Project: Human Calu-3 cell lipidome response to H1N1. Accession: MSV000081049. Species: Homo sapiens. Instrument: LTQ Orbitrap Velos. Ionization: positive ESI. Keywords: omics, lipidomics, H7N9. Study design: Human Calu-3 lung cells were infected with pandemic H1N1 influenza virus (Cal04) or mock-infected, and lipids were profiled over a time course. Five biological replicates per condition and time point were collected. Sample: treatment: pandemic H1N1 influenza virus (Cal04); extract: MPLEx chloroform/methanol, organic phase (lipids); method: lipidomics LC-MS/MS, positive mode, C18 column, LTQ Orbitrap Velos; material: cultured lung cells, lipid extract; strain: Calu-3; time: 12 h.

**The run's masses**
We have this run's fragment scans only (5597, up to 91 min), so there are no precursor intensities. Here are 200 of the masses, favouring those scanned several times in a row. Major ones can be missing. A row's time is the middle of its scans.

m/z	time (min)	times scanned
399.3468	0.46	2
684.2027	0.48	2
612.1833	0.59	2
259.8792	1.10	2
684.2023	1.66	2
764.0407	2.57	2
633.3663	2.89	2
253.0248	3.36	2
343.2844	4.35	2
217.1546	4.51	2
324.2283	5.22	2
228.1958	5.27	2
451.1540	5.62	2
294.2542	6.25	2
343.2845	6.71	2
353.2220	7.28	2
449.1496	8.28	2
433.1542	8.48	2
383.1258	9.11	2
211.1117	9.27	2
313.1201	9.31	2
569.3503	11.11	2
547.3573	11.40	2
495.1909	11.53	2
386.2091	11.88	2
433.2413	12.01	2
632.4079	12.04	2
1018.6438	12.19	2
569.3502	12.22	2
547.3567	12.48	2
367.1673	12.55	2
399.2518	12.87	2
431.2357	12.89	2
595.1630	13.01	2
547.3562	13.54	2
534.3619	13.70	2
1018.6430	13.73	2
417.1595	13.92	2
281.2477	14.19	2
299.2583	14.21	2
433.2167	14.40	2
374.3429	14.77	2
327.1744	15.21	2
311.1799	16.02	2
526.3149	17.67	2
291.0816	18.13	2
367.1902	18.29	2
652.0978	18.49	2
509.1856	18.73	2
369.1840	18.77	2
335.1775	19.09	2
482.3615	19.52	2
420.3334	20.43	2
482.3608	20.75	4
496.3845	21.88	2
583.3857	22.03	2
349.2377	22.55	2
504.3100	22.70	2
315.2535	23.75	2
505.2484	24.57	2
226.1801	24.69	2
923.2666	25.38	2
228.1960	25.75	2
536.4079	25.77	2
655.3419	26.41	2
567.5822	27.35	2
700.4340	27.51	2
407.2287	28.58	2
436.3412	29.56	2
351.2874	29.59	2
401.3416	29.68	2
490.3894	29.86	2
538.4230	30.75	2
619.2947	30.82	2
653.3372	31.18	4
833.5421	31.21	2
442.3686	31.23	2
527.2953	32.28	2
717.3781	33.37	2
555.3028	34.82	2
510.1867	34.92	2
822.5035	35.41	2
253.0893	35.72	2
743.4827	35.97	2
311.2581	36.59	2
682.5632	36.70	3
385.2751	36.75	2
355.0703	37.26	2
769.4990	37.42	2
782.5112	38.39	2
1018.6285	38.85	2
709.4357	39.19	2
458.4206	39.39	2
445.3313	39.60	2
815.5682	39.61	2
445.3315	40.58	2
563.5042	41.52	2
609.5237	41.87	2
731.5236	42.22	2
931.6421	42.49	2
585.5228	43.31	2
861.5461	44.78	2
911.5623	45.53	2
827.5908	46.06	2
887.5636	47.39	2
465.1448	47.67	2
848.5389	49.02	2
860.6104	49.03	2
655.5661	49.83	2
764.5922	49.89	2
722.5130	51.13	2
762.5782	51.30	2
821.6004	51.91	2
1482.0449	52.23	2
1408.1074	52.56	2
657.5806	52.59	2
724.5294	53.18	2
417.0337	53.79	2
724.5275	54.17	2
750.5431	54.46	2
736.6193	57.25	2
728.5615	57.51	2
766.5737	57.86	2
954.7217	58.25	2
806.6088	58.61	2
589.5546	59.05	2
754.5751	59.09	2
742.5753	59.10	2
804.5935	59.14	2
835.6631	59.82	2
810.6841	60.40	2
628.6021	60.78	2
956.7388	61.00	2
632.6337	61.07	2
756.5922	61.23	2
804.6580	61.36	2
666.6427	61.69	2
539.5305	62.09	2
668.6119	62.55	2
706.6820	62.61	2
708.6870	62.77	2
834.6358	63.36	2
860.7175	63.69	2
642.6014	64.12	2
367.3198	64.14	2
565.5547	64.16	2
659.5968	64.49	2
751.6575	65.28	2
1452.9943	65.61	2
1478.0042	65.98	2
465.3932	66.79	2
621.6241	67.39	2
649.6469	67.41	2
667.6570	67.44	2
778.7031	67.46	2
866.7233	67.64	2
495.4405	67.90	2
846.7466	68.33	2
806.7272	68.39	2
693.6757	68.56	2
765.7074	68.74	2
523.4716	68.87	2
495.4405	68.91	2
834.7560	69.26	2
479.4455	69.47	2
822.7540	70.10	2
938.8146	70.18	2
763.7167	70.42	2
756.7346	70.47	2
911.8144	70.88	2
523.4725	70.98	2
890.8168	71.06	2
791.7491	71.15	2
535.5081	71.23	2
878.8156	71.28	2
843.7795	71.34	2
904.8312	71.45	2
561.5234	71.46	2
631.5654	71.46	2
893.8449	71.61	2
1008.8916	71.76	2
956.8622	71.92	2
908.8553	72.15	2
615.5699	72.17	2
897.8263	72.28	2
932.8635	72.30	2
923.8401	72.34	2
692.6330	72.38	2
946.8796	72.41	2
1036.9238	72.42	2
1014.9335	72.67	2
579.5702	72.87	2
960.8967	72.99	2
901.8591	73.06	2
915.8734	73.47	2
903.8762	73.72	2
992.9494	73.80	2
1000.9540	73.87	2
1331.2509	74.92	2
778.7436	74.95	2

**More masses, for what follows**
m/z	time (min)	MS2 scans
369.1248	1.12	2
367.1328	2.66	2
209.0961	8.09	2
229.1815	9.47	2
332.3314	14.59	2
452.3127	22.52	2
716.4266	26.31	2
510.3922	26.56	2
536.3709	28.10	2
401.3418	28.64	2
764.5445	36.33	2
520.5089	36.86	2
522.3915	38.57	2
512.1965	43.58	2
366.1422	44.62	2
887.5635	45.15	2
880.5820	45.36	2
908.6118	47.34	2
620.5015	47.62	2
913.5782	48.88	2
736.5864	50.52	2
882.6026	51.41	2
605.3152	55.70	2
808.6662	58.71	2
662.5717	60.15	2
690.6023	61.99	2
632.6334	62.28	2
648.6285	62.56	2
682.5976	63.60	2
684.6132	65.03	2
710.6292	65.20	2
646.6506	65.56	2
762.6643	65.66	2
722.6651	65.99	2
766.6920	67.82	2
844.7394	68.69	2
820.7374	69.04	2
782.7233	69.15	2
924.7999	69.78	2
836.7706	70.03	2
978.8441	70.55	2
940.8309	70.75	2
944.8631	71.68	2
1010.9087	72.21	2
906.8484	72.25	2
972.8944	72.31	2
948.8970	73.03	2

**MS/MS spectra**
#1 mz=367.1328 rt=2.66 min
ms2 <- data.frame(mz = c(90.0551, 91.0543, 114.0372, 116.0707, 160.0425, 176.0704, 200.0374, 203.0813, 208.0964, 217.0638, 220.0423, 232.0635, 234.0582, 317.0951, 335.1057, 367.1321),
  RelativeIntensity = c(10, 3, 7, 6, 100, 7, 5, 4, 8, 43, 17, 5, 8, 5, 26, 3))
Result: [M+H]+ of C17H22N2O5S, probably COC(=O)C(NC(=O)Cc1ccccc1)C1NC(C(=O)O)C(C)(C)S1. Class: Carboxylic acids and derivatives.
Structure candidates for C17H22N2O5S [M+H]+, most likely first: COC(=O)C(NC(=O)Cc1ccccc1)C1NC(C(=O)O)C(C)(C)S1, p=0.72 | not listed, p=0.28
Peak assignments: 90.0551 C3H8NO2+ | 114.0372 C5H8NS+ | 116.0707 C5H10NO2+ | 160.0425 C6H10NO2S+ from *C1NC(C(=O)O)C(C)(C)S1 | 176.0704 C10H10NO2+ | 200.0374 C8H10NO3S+ | 203.0813 C11H11N2O2+ | 208.0964 C11H14NO3+ from *C(NC(=O)Cc1ccccc1)C(=O)OC | 220.0423 C11H10NO2S+ | 232.0635 C9H14NO4S+ from *C(C(=O)OC)C1NC(C(=O)O)C(C)(C)S1 | 234.0582 C12H12NO2S+ | 317.0951 C16H17N2O3S+ | 335.1057 C16H19N2O4S+ (loss of CH4O) | 367.1321 precursor

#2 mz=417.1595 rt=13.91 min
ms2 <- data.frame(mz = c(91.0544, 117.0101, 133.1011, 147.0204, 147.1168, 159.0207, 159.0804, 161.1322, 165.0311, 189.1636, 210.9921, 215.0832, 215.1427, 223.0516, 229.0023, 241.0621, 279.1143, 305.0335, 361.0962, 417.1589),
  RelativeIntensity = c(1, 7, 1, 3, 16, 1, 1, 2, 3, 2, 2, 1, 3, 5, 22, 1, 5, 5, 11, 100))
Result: Tentatively CC(C)(C)c1ccc(OP2OCC3(COP(O)OC3)CO2)c(C(C)(C)C)c1 or a related isomer (C19H30O6P2, [M+H]+).
Structure candidates for C19H30O6P2 [M+H]+, most likely first: CC(C)(C)c1ccc(OP2OCC3(COP(O)OC3)CO2)c(C(C)(C)C)c1, p=0.35 | not listed, p=0.65
Peak assignments: 91.0544 C7H7+ | 133.1011 C10H13+ | 147.0204 C5H8O3P+ | 147.1168 C11H15+ | 159.0207 C6H8O3P+ | 159.0804 C11H11O+ | 161.1322 C12H17+ | 189.1636 C14H21+ | 210.9921 C5H9O5P2+ | 215.0832 C10H16O3P+ | 215.1427 C15H19O+ | 223.0516 C11H12O3P+ | 229.0023 C5H11O6P2+ | 279.1143 C15H20O3P+ | 305.0335 C11H15O6P2+ | 361.0962 C15H23O6P2+ (loss of C4H8) | 417.1589 precursor

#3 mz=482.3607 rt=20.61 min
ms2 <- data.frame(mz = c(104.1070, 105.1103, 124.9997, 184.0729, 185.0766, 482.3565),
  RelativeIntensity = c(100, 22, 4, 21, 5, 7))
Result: Probably LPC O-16:0, C24H52NO6P, as [M+H]+.
Peak assignments: 104.1070 C5H14NO+ | 184.0729 C5H15NO4P+ | 482.3565 precursor

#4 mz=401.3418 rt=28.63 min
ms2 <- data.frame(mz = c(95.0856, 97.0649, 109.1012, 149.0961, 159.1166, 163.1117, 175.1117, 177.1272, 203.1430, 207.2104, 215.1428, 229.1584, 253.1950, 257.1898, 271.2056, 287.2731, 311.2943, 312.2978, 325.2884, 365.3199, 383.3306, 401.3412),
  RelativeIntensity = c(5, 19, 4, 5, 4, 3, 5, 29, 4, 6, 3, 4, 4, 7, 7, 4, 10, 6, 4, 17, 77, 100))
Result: [M+H]+ of C27H44O2. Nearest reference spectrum 7-alpha-hydroxy-4-cholesten-3-one, CC(C)CCCC(C)C1CCC2C3C(O)CC4=CC(=O)CCC4(C)C3CCC12C; the fit is partial, so an isomer is as likely. Could also be 7alpha-Hydroxy-4-cholesten-3-one (CC(C)CCCC(C)C1CCC2C3C(O)C=C4CC(=O)CCC4(C)C3CCC12C).
Peak assignments: 95.0856 C7H11+ | 97.0649 C6H9O+ | 109.1012 C8H13+ | 149.0961 C10H13O+ | 163.1117 C11H15O+ | 175.1117 C12H15O+ | 177.1272 C12H17O+ | 203.1430 C14H19O+ | 207.2104 C15H27+ | 229.1584 C16H21O+ | 257.1898 C18H25O+ | 271.2056 C19H27O+ | 287.2731 C21H35+ | 325.2884 C24H37+ (loss of C3H8O2) | 365.3199 C27H41+ (loss of 2 H2O) | 383.3306 C27H43O+ (loss of H2O) | 401.3412 precursor

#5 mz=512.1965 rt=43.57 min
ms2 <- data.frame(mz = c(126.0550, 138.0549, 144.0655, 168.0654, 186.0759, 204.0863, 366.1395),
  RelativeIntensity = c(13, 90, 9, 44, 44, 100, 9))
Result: Tentatively globo-H, CC(=O)NC1C(O)OC(CO)C(O)C1OC1OC(CO)C(O)C(O)C1OC1OC(C)C(O)C(O)C1O or a related isomer (C20H35NO15, [M+H-H2O]+). Class: Organooxygen compounds.
Structure candidates for C20H35NO15 [M+H-H2O]+, most likely first: globo-H, CC(=O)NC1C(O)OC(CO)C(O)C1OC1OC(CO)C(O)C(O)C1OC1OC(C)C(O)C(O)C1O, p=0.31 | Glycan Le-X Trisaccharide, CC(=O)NC1C(O)OC(CO)C(OC2OC(CO)C(O)C(O)C2O)C1OC1OC(C)C(O)C(O)C1O, p=0.08 | Glycan Le-A Trisaccharide, CC(=O)NC1C(O)OC(CO)C(OC2OC(C)C(O)C(O)C2O)C1OC1OC(CO)C(O)C(O)C1O, p=0.06 | not listed, p=0.55
Peak assignments: 126.0550 C6H8NO2+ | 138.0549 C7H8NO2+ | 144.0655 C6H10NO3+ | 168.0654 C8H10NO3+ | 186.0759 C8H12NO4+ | 204.0863 C8H14NO5+ | 366.1395 C14H24NO10+

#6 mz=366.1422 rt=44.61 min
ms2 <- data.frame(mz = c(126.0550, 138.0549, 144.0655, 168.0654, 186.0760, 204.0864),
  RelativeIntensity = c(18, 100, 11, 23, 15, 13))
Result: Tentatively Gal.beta.1-4GlcNAc, CC(=O)NC1C(O)OC(CO)C(OC2OC(CO)C(O)C(O)C2O)C1O or a related isomer (C14H25NO11, [M+H-H2O]+). Class: Organooxygen compounds.
Peak assignments: 126.0550 C6H8NO2+ | 138.0549 C7H8NO2+ | 144.0655 C6H10NO3+ | 168.0654 C8H10NO3+ | 186.0760 C8H12NO4+ | 204.0864 C8H14NO5+

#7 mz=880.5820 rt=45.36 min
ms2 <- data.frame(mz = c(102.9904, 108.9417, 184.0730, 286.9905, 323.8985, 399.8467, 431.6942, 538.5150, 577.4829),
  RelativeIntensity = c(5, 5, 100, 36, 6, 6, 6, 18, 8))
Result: [M+H]+ of PC 44:11, C52H82NO8P (rule-based lipid annotation).
Peak assignments: 184.0730 C5H15NO4P+ | 577.4829 C36H65O5+

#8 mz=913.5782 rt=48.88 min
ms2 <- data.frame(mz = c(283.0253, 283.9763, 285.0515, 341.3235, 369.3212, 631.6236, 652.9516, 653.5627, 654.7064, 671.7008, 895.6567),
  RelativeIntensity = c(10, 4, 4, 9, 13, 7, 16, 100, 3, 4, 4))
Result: A weak lead: PI 38:2, C47H87O13P, [M+Na]+.

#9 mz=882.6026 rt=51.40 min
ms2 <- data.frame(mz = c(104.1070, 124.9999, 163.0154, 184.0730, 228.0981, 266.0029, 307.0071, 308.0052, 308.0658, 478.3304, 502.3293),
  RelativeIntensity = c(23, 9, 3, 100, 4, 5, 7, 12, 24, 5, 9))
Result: [M+H]+ of PC 44:10, C52H84NO8P (rule-based lipid annotation).
Peak assignments: 104.1070 C5H14NO+ | 124.9999 C2H6O4P+ | 184.0730 C5H15NO4P+ | 308.0658 C11H17O8P+•

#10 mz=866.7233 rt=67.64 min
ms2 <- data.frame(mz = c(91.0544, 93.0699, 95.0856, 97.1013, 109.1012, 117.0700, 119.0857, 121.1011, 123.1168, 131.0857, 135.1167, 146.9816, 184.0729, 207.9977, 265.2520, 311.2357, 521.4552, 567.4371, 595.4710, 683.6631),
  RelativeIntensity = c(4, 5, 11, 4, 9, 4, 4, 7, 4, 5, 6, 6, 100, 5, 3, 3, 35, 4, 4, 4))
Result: [M+NH4]+ of TG 52:7, C55H92O6 (rule-based lipid annotation). Sum composition; the individual chains are not resolved.
Peak assignments: 91.0544 C7H7+ | 93.0699 C7H9+ | 95.0856 C7H11+ | 97.1013 C7H13+ | 109.1012 C8H13+ | 121.1011 C9H13+ | 123.1168 C9H15+ | 131.0857 C10H11+ | 135.1167 C10H15+ | 521.4552 C33H61O4+

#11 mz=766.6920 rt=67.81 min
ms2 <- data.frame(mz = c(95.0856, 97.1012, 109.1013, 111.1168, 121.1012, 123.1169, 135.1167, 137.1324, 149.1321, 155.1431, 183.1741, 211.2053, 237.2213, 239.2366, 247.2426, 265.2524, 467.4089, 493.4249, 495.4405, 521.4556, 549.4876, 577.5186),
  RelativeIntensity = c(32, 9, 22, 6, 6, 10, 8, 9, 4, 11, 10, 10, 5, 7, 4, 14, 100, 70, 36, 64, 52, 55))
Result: Level 3: TG 44:1 | C47H88O6 | [M+NH4]+.
Peak assignments: 95.0856 C7H11+ | 97.1012 C7H13+ | 109.1013 C8H13+ | 111.1168 C8H15+ | 121.1012 C9H13+ | 123.1169 C9H15+ | 135.1167 C10H15+ | 137.1324 C10H17+ | 155.1431 C10H19O+ | 183.1741 C12H23O+ | 211.2053 C14H27O+ | 237.2213 C16H29O+ | 239.2366 C16H31O+ | 265.2524 C18H33O+ | 467.4089 C29H55O4+ | 493.4249 C31H57O4+ | 495.4405 C31H59O4+ | 521.4556 C33H61O4+ | 549.4876 C35H65O4+ | 577.5186 C37H69O4+

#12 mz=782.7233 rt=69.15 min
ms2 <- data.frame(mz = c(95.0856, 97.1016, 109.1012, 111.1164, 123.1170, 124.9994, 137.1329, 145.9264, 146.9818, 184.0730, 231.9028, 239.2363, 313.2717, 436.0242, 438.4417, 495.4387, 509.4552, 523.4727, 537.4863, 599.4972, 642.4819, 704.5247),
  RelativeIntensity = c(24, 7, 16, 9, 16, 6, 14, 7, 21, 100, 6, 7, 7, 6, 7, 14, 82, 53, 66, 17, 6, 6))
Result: triacylglycerol; TG 45:0; C48H92O6; [M+NH4]+. Only the total of carbons and double bonds is known.
Peak assignments: 95.0856 C7H11+ | 97.1016 C7H13+ | 109.1012 C8H13+ | 111.1164 C8H15+ | 123.1170 C9H15+ | 137.1329 C10H17+ | 239.2363 C16H31O+ | 495.4387 C31H59O4+ | 509.4552 C32H61O4+ | 523.4727 C33H63O4+ | 537.4863 C34H65O4+

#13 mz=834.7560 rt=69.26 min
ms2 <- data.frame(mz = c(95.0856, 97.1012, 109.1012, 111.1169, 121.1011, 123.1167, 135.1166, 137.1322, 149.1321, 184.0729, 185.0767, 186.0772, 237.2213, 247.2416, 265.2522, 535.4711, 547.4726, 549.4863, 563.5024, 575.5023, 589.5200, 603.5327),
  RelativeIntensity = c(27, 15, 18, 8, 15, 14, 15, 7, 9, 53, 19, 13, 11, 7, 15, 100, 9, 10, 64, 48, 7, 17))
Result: Level 3: TG 49:2 | C52H96O6 | [M+NH4]+.
Peak assignments: 95.0856 C7H11+ | 97.1012 C7H13+ | 109.1012 C8H13+ | 111.1169 C8H15+ | 121.1011 C9H13+ | 123.1167 C9H15+ | 135.1166 C10H15+ | 137.1322 C10H17+ | 149.1321 C11H17+ | 237.2213 C16H29O+ | 247.2416 C18H31+ | 265.2522 C18H33O+ | 535.4711 C34H63O4+ | 547.4726 C35H63O4+ | 549.4863 C35H65O4+ | 563.5024 C36H67O4+ | 575.5023 C37H67O4+ | 589.5200 C38H69O4+ | 603.5327 C39H71O4+

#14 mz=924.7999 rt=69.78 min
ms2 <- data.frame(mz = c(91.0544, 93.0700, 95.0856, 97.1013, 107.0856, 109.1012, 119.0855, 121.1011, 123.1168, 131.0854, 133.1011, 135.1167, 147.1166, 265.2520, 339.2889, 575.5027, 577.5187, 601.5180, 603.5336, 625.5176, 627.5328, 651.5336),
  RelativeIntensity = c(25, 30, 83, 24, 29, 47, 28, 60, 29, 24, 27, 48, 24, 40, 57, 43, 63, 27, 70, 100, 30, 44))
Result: Level 3: TG 56:6 | C59H102O6 | [M+NH4]+. Sum composition; the individual chains are not resolved.
Peak assignments: 91.0544 C7H7+ | 93.0700 C7H9+ | 95.0856 C7H11+ | 97.1013 C7H13+ | 107.0856 C8H11+ | 109.1012 C8H13+ | 119.0855 C9H11+ | 121.1011 C9H13+ | 123.1168 C9H15+ | 131.0854 C10H11+ | 133.1011 C10H13+ | 135.1167 C10H15+ | 147.1166 C11H15+ | 265.2520 C18H33O+ | 339.2889 C21H39O3+ | 575.5027 C37H67O4+ | 577.5187 C37H69O4+ | 601.5180 C39H69O4+ | 603.5336 C39H71O4+ | 625.5176 C41H69O4+ | 627.5328 C41H71O4+ | 651.5336 C43H71O4+

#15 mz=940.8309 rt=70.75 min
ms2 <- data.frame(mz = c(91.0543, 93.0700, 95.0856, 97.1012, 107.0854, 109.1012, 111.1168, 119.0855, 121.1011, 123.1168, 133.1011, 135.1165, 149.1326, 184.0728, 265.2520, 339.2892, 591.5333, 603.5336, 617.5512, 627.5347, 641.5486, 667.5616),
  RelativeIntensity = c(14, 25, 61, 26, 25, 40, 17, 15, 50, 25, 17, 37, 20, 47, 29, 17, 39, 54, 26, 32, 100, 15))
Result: Lipid: TG 57:5 (C60H106O6, [M+NH4]+).
Peak assignments: 91.0543 C7H7+ | 93.0700 C7H9+ | 95.0856 C7H11+ | 97.1012 C7H13+ | 107.0854 C8H11+ | 109.1012 C8H13+ | 111.1168 C8H15+ | 119.0855 C9H11+ | 121.1011 C9H13+ | 123.1168 C9H15+ | 133.1011 C10H13+ | 135.1165 C10H15+ | 149.1326 C11H17+ | 265.2520 C18H33O+ | 339.2892 C21H39O3+ | 591.5333 C38H71O4+ | 603.5336 C39H71O4+ | 617.5512 C40H73O4+ | 627.5347 C41H71O4+ | 641.5486 C42H73O4+

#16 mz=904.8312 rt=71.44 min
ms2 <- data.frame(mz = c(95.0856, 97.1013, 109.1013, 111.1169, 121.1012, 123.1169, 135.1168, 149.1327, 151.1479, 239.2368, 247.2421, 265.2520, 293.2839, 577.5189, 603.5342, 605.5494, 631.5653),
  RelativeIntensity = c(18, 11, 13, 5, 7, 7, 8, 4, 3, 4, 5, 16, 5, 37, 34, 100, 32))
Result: triacylglycerol; TG 54:2; C57H106O6; [M+NH4]+.
Peak assignments: 95.0856 C7H11+ | 97.1013 C7H13+ | 109.1013 C8H13+ | 111.1169 C8H15+ | 121.1012 C9H13+ | 123.1169 C9H15+ | 135.1168 C10H15+ | 149.1327 C11H17+ | 247.2421 C18H31+ | 265.2520 C18H33O+ | 293.2839 C20H37O+ | 577.5189 C37H69O4+ | 603.5342 C39H71O4+ | 605.5494 C39H73O4+ | 631.5653 C41H75O4+

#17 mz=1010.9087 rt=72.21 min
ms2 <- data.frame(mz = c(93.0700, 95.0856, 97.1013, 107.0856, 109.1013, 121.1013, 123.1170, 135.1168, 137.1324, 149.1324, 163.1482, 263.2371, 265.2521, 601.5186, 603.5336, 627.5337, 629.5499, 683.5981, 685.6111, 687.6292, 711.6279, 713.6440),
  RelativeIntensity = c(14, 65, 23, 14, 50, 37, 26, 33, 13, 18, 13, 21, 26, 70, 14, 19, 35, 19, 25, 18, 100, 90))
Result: Level 3: TG 62:5 | C65H116O6 | [M+NH4]+.
Peak assignments: 93.0700 C7H9+ | 95.0856 C7H11+ | 97.1013 C7H13+ | 107.0856 C8H11+ | 109.1013 C8H13+ | 121.1013 C9H13+ | 123.1170 C9H15+ | 135.1168 C10H15+ | 137.1324 C10H17+ | 149.1324 C11H17+ | 163.1482 C12H19+ | 263.2371 C18H31O+ | 265.2521 C18H33O+ | 601.5186 C39H69O4+ | 603.5336 C39H71O4+ | 627.5337 C41H71O4+ | 629.5499 C41H73O4+ | 683.5981 C45H79O4+ | 685.6111 C45H81O4+ | 687.6292 C45H83O4+ | 711.6279 C47H83O4+ | 713.6440 C47H85O4+

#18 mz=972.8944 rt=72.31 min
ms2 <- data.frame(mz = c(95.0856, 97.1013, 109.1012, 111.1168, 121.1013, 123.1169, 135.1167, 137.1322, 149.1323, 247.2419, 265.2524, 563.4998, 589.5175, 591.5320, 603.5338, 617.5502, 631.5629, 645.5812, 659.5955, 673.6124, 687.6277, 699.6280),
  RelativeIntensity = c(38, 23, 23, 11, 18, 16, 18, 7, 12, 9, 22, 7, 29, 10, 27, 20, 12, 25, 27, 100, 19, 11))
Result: triacylglycerol; TG 59:3; C62H114O6; [M+NH4]+.
Peak assignments: 95.0856 C7H11+ | 97.1013 C7H13+ | 109.1012 C8H13+ | 111.1168 C8H15+ | 121.1013 C9H13+ | 123.1169 C9H15+ | 135.1167 C10H15+ | 137.1322 C10H17+ | 149.1323 C11H17+ | 247.2419 C18H31+ | 265.2524 C18H33O+ | 589.5175 C38H69O4+ | 591.5320 C38H71O4+ | 603.5338 C39H71O4+ | 617.5502 C40H73O4+ | 631.5629 C41H75O4+ | 645.5812 C42H77O4+ | 659.5955 C43H79O4+ | 673.6124 C44H81O4+ | 687.6277 C45H83O4+ | 699.6280 C46H83O4+

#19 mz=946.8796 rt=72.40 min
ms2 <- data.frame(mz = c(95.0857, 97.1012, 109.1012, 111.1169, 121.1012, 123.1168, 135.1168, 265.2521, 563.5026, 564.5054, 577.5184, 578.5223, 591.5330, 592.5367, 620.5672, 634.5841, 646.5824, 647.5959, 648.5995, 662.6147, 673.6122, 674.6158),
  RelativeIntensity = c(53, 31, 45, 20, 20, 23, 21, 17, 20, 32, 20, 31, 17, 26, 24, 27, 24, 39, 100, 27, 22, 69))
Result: Lipid: TG 57:2 (C60H112O6, [M+NH4]+).
Peak assignments: 95.0857 C7H11+ | 97.1012 C7H13+ | 109.1012 C8H13+ | 111.1169 C8H15+ | 121.1012 C9H13+ | 123.1168 C9H15+ | 135.1168 C10H15+ | 265.2521 C18H33O+ | 563.5026 C36H67O4+ | 577.5184 C37H69O4+ | 591.5330 C38H71O4+ | 647.5959 C42H79O4+ | 673.6122 C44H81O4+

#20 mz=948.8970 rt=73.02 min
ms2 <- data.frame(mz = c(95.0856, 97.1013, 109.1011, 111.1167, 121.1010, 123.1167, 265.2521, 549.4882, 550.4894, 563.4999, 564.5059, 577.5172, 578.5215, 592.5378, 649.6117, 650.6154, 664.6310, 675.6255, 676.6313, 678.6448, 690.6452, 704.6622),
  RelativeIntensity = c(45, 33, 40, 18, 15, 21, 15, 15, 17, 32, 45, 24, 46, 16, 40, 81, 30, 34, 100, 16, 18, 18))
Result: Level 3: TG 57:1 | C60H114O6 | [M+NH4]+.
Peak assignments: 95.0856 C7H11+ | 97.1013 C7H13+ | 109.1011 C8H13+ | 111.1167 C8H15+ | 121.1010 C9H13+ | 123.1167 C9H15+ | 265.2521 C18H33O+ | 549.4882 C35H65O4+ | 577.5172 C37H69O4+ | 649.6117 C42H81O4+ | 675.6255 C44H83O4+

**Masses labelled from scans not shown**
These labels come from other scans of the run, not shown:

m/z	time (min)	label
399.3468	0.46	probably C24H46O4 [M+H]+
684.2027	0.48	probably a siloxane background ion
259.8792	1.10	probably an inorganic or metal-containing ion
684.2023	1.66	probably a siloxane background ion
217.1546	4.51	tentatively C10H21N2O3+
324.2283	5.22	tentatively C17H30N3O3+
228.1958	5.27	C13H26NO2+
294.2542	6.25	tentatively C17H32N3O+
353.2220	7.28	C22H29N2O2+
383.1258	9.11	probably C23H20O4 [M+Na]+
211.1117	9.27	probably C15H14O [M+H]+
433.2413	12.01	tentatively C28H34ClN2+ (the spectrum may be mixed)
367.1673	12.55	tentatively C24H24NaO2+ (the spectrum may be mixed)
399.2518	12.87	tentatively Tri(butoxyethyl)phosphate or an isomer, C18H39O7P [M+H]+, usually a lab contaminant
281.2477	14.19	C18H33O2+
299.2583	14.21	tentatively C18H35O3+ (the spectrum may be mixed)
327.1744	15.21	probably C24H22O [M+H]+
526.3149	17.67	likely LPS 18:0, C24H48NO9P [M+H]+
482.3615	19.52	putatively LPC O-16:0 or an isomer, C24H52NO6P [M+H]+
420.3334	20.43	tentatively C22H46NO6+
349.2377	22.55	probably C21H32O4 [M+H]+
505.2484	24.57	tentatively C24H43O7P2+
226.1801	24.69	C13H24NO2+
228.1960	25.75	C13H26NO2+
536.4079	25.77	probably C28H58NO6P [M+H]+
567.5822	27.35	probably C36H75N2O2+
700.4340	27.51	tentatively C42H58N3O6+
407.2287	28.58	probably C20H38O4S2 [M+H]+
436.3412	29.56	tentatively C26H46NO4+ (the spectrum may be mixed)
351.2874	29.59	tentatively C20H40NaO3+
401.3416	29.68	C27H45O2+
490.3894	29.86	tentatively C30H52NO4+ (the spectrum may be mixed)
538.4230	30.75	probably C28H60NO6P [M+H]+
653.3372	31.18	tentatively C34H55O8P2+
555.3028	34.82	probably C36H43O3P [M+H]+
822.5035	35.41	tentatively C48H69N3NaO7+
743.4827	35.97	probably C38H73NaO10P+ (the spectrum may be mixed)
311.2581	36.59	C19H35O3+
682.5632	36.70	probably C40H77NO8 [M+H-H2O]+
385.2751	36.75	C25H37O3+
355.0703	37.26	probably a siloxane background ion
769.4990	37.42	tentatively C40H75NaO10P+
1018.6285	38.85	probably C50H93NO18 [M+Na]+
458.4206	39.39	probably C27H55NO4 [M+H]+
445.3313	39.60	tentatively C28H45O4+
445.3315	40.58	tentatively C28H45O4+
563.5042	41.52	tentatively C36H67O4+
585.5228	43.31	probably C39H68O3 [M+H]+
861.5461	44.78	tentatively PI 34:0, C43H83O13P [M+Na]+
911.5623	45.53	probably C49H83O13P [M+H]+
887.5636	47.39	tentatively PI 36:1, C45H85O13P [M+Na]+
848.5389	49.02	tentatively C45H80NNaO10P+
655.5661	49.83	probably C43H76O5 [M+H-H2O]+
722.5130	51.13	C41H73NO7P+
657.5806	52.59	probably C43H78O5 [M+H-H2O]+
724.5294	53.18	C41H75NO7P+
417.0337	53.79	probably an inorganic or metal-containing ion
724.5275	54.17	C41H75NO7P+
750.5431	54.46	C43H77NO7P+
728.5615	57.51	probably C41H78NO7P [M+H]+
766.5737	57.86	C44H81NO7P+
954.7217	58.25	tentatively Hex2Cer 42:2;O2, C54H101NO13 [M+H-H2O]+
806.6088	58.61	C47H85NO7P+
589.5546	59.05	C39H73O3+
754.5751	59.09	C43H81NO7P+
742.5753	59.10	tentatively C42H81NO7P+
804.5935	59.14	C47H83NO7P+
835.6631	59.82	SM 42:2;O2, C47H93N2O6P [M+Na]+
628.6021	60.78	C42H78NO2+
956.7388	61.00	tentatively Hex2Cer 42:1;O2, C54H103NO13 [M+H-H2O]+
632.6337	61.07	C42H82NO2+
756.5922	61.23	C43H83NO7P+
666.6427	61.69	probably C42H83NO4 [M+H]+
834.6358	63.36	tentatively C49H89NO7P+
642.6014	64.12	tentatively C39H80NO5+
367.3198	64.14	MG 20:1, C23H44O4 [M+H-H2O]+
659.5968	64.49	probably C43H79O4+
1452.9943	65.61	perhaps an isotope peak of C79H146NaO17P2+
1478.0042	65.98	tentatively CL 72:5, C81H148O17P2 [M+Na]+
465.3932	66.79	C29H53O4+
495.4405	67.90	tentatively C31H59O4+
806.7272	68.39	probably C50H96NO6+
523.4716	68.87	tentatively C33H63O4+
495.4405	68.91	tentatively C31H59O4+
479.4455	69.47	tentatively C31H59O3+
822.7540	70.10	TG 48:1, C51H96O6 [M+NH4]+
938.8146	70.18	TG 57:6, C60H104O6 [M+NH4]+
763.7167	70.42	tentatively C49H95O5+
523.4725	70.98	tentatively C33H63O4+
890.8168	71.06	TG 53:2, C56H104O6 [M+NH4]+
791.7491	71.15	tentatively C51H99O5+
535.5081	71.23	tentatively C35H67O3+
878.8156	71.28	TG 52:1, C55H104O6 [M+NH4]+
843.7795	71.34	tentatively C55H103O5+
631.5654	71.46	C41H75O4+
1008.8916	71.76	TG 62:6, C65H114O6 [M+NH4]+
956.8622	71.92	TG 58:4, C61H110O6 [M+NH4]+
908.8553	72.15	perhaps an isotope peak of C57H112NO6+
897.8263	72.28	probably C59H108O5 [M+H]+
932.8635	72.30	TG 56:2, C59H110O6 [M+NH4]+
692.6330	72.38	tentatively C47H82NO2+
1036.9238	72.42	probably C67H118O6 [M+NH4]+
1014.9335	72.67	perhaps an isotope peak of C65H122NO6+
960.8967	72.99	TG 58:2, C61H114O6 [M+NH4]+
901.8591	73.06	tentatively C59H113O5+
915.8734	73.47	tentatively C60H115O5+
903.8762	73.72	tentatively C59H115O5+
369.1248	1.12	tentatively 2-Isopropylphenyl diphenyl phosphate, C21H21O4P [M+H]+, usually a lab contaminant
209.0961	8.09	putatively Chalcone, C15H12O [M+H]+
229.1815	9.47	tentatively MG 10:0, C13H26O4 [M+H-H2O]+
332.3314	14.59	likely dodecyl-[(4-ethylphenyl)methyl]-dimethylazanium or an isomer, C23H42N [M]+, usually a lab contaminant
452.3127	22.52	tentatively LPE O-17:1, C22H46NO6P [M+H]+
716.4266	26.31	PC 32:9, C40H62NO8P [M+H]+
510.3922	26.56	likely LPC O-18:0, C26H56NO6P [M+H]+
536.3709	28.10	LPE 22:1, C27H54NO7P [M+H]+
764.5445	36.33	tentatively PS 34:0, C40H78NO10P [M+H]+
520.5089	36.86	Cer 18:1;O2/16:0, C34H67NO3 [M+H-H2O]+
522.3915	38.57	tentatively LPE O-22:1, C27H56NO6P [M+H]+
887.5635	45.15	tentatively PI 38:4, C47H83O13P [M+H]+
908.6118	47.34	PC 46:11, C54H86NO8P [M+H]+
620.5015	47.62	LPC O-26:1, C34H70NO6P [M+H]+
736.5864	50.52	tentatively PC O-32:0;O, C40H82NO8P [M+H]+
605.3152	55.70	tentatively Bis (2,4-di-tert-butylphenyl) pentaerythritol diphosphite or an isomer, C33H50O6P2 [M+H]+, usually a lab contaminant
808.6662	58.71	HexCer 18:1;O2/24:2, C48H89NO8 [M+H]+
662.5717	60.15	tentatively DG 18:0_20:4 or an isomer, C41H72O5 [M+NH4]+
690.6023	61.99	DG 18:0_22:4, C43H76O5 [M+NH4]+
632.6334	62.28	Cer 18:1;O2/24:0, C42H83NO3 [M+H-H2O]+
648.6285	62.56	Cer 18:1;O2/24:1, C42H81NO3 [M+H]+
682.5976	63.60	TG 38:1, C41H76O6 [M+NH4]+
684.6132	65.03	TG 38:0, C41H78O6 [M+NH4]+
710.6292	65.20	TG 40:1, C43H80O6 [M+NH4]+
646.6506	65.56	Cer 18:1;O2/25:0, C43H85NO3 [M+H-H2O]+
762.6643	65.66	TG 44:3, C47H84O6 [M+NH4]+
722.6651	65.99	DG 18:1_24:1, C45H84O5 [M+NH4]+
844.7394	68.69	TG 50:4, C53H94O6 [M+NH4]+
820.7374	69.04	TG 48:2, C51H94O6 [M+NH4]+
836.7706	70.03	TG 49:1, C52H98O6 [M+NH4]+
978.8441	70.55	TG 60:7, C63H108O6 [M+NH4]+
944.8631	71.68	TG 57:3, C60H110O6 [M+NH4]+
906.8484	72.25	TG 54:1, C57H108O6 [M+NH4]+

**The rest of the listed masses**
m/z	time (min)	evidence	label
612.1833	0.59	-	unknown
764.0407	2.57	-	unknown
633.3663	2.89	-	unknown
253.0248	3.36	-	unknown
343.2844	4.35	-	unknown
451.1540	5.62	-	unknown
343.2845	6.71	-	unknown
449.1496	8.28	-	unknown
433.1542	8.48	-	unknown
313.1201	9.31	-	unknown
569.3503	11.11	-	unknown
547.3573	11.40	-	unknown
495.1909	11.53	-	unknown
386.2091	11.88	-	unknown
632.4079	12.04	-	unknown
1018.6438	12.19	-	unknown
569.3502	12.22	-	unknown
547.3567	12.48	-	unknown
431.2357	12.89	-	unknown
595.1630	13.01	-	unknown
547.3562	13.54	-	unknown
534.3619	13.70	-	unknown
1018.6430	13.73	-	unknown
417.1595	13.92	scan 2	tentatively CC(C)(C)c1ccc(OP2OCC3(COP(O)OC3)CO2)c(C(C)(C)C)c1 or an isomer, C19H30O6P2 [M+H]+, usually a lab contaminant
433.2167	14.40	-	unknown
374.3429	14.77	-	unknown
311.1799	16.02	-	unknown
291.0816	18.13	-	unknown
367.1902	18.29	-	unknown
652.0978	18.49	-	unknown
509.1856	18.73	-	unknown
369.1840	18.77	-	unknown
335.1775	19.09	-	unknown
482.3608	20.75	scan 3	likely LPC O-16:0, C24H52NO6P [M+H]+
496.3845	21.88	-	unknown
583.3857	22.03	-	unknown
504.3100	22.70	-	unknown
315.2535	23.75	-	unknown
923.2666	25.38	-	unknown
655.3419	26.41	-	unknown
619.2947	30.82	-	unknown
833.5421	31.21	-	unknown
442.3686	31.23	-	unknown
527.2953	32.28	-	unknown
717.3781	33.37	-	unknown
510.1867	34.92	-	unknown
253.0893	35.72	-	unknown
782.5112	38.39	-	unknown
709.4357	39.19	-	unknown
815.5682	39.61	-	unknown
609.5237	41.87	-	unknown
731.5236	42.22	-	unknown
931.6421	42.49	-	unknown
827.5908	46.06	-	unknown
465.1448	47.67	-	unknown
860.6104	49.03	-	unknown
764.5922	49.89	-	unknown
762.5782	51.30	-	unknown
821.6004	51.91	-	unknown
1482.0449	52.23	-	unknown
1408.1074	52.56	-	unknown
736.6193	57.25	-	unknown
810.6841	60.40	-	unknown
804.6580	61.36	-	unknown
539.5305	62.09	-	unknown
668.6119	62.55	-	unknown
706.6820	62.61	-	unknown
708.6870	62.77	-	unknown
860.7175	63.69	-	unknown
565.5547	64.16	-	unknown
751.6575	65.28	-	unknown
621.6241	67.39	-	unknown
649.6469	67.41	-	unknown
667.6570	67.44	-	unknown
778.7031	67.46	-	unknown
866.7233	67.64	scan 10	TG 52:7, C55H92O6 [M+NH4]+
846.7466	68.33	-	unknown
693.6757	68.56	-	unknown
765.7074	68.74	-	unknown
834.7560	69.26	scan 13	TG 49:2, C52H96O6 [M+NH4]+
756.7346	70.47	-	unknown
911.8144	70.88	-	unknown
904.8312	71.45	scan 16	TG 54:2, C57H106O6 [M+NH4]+
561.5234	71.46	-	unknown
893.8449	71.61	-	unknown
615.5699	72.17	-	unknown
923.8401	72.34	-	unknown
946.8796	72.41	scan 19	TG 57:2, C60H112O6 [M+NH4]+
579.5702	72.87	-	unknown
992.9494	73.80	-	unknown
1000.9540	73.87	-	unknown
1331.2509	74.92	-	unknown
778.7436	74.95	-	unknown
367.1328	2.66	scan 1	likely COC(=O)C(NC(=O)Cc1ccccc1)C1NC(C(=O)O)C(C)(C)S1, C17H22N2O5S [M+H]+
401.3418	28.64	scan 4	tentatively 7-alpha-hydroxy-4-cholesten-3-one or an isomer, C27H44O2 [M+H]+
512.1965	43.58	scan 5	tentatively globo-H or an isomer, C20H35NO15 [M+H-H2O]+
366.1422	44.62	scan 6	tentatively Gal.beta.1-4GlcNAc or an isomer, C14H25NO11 [M+H-H2O]+
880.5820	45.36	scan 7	PC 44:11, C52H82NO8P [M+H]+
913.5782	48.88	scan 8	tentatively PI 38:2, C47H87O13P [M+Na]+
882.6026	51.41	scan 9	PC 44:10, C52H84NO8P [M+H]+
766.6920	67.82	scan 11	TG 44:1, C47H88O6 [M+NH4]+
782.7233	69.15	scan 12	TG 45:0, C48H92O6 [M+NH4]+
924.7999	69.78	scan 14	TG 56:6, C59H102O6 [M+NH4]+
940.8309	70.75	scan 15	TG 57:5, C60H106O6 [M+NH4]+
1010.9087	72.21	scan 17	TG 62:5, C65H116O6 [M+NH4]+
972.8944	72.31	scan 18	TG 59:3, C62H114O6 [M+NH4]+
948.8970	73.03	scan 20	TG 57:1, C60H114O6 [M+NH4]+

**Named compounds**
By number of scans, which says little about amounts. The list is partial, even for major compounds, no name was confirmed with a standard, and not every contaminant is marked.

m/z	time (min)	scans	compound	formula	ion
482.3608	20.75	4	likely LPC O-16:0	C24H52NO6P	[M+H]+
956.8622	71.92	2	TG 58:4	C61H110O6	[M+NH4]+
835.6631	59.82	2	SM 42:2;O2	C47H93N2O6P	[M+Na]+
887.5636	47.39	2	tentatively PI 36:1	C45H85O13P	[M+Na]+
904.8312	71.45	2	TG 54:2	C57H106O6	[M+NH4]+
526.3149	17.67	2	likely LPS 18:0	C24H48NO9P	[M+H]+
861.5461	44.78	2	tentatively PI 34:0	C43H83O13P	[M+Na]+
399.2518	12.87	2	tentatively Tri(butoxyethyl)phosphate or an isomer, usually a lab contaminant	C18H39O7P	[M+H]+
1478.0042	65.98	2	tentatively CL 72:5	C81H148O17P2	[M+Na]+
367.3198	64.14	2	MG 20:1	C23H44O4	[M+H-H2O]+
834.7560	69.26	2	TG 49:2	C52H96O6	[M+NH4]+
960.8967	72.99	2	TG 58:2	C61H114O6	[M+NH4]+
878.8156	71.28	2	TG 52:1	C55H104O6	[M+NH4]+
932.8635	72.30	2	TG 56:2	C59H110O6	[M+NH4]+
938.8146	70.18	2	TG 57:6	C60H104O6	[M+NH4]+
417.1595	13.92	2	tentatively CC(C)(C)c1ccc(OP2OCC3(COP(O)OC3)CO2)c(C(C)(C)C)c1 or an isomer, usually a lab contaminant	C19H30O6P2	[M+H]+
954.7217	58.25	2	tentatively Hex2Cer 42:2;O2	C54H101NO13	[M+H-H2O]+
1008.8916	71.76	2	TG 62:6	C65H114O6	[M+NH4]+
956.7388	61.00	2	tentatively Hex2Cer 42:1;O2	C54H103NO13	[M+H-H2O]+
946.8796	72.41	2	TG 57:2	C60H112O6	[M+NH4]+
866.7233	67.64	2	TG 52:7	C55H92O6	[M+NH4]+
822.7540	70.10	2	TG 48:1	C51H96O6	[M+NH4]+
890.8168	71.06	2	TG 53:2	C56H104O6	[M+NH4]+
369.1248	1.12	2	tentatively 2-Isopropylphenyl diphenyl phosphate, usually a lab contaminant	C21H21O4P	[M+H]+
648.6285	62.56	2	Cer 18:1;O2/24:1	C42H81NO3	[M+H]+
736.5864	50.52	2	tentatively PC O-32:0;O	C40H82NO8P	[M+H]+
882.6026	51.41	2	PC 44:10	C52H84NO8P	[M+H]+
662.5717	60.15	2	tentatively DG 18:0_20:4 or an isomer	C41H72O5	[M+NH4]+
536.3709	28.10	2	LPE 22:1	C27H54NO7P	[M+H]+
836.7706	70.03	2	TG 49:1	C52H98O6	[M+NH4]+
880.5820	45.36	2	PC 44:11	C52H82NO8P	[M+H]+
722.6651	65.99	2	DG 18:1_24:1	C45H84O5	[M+NH4]+
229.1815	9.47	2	tentatively MG 10:0	C13H26O4	[M+H-H2O]+
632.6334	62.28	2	Cer 18:1;O2/24:0	C42H83NO3	[M+H-H2O]+
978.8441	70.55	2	TG 60:7	C63H108O6	[M+NH4]+
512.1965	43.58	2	tentatively globo-H or an isomer	C20H35NO15	[M+H-H2O]+
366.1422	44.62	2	tentatively Gal.beta.1-4GlcNAc or an isomer	C14H25NO11	[M+H-H2O]+
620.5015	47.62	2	LPC O-26:1	C34H70NO6P	[M+H]+
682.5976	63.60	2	TG 38:1	C41H76O6	[M+NH4]+
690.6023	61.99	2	DG 18:0_22:4	C43H76O5	[M+NH4]+
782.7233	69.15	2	TG 45:0	C48H92O6	[M+NH4]+
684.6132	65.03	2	TG 38:0	C41H78O6	[M+NH4]+
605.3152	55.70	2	tentatively Bis (2,4-di-tert-butylphenyl) pentaerythritol diphosphite or an isomer, usually a lab contaminant	C33H50O6P2	[M+H]+
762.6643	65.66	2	TG 44:3	C47H84O6	[M+NH4]+
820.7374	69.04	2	TG 48:2	C51H94O6	[M+NH4]+
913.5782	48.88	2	tentatively PI 38:2	C47H87O13P	[M+Na]+
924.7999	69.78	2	TG 56:6	C59H102O6	[M+NH4]+
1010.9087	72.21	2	TG 62:5	C65H116O6	[M+NH4]+
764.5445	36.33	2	tentatively PS 34:0	C40H78NO10P	[M+H]+
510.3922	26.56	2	likely LPC O-18:0	C26H56NO6P	[M+H]+
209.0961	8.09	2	putatively Chalcone	C15H12O	[M+H]+
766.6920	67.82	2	TG 44:1	C47H88O6	[M+NH4]+
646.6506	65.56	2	Cer 18:1;O2/25:0	C43H85NO3	[M+H-H2O]+
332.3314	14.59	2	likely dodecyl-[(4-ethylphenyl)methyl]-dimethylazanium or an isomer, usually a lab contaminant	C23H42N	[M]+
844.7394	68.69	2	TG 50:4	C53H94O6	[M+NH4]+
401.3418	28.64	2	tentatively 7-alpha-hydroxy-4-cholesten-3-one or an isomer	C27H44O2	[M+H]+
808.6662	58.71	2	HexCer 18:1;O2/24:2	C48H89NO8	[M+H]+
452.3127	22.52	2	tentatively LPE O-17:1	C22H46NO6P	[M+H]+
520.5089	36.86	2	Cer 18:1;O2/16:0	C34H67NO3	[M+H-H2O]+
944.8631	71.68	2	TG 57:3	C60H110O6	[M+NH4]+
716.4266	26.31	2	PC 32:9	C40H62NO8P	[M+H]+
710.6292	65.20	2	TG 40:1	C43H80O6	[M+NH4]+
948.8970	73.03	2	TG 57:1	C60H114O6	[M+NH4]+
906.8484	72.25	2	TG 54:1	C57H108O6	[M+NH4]+
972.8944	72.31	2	TG 59:3	C62H114O6	[M+NH4]+
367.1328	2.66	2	likely COC(=O)C(NC(=O)Cc1ccccc1)C1NC(C(=O)O)C(C)(C)S1	C17H22N2O5S	[M+H]+
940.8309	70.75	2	TG 57:5	C60H106O6	[M+NH4]+
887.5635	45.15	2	tentatively PI 38:4	C47H83O13P	[M+H]+
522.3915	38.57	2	tentatively LPE O-22:1	C27H56NO6P	[M+H]+
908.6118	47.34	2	PC 46:11	C54H86NO8P	[M+H]+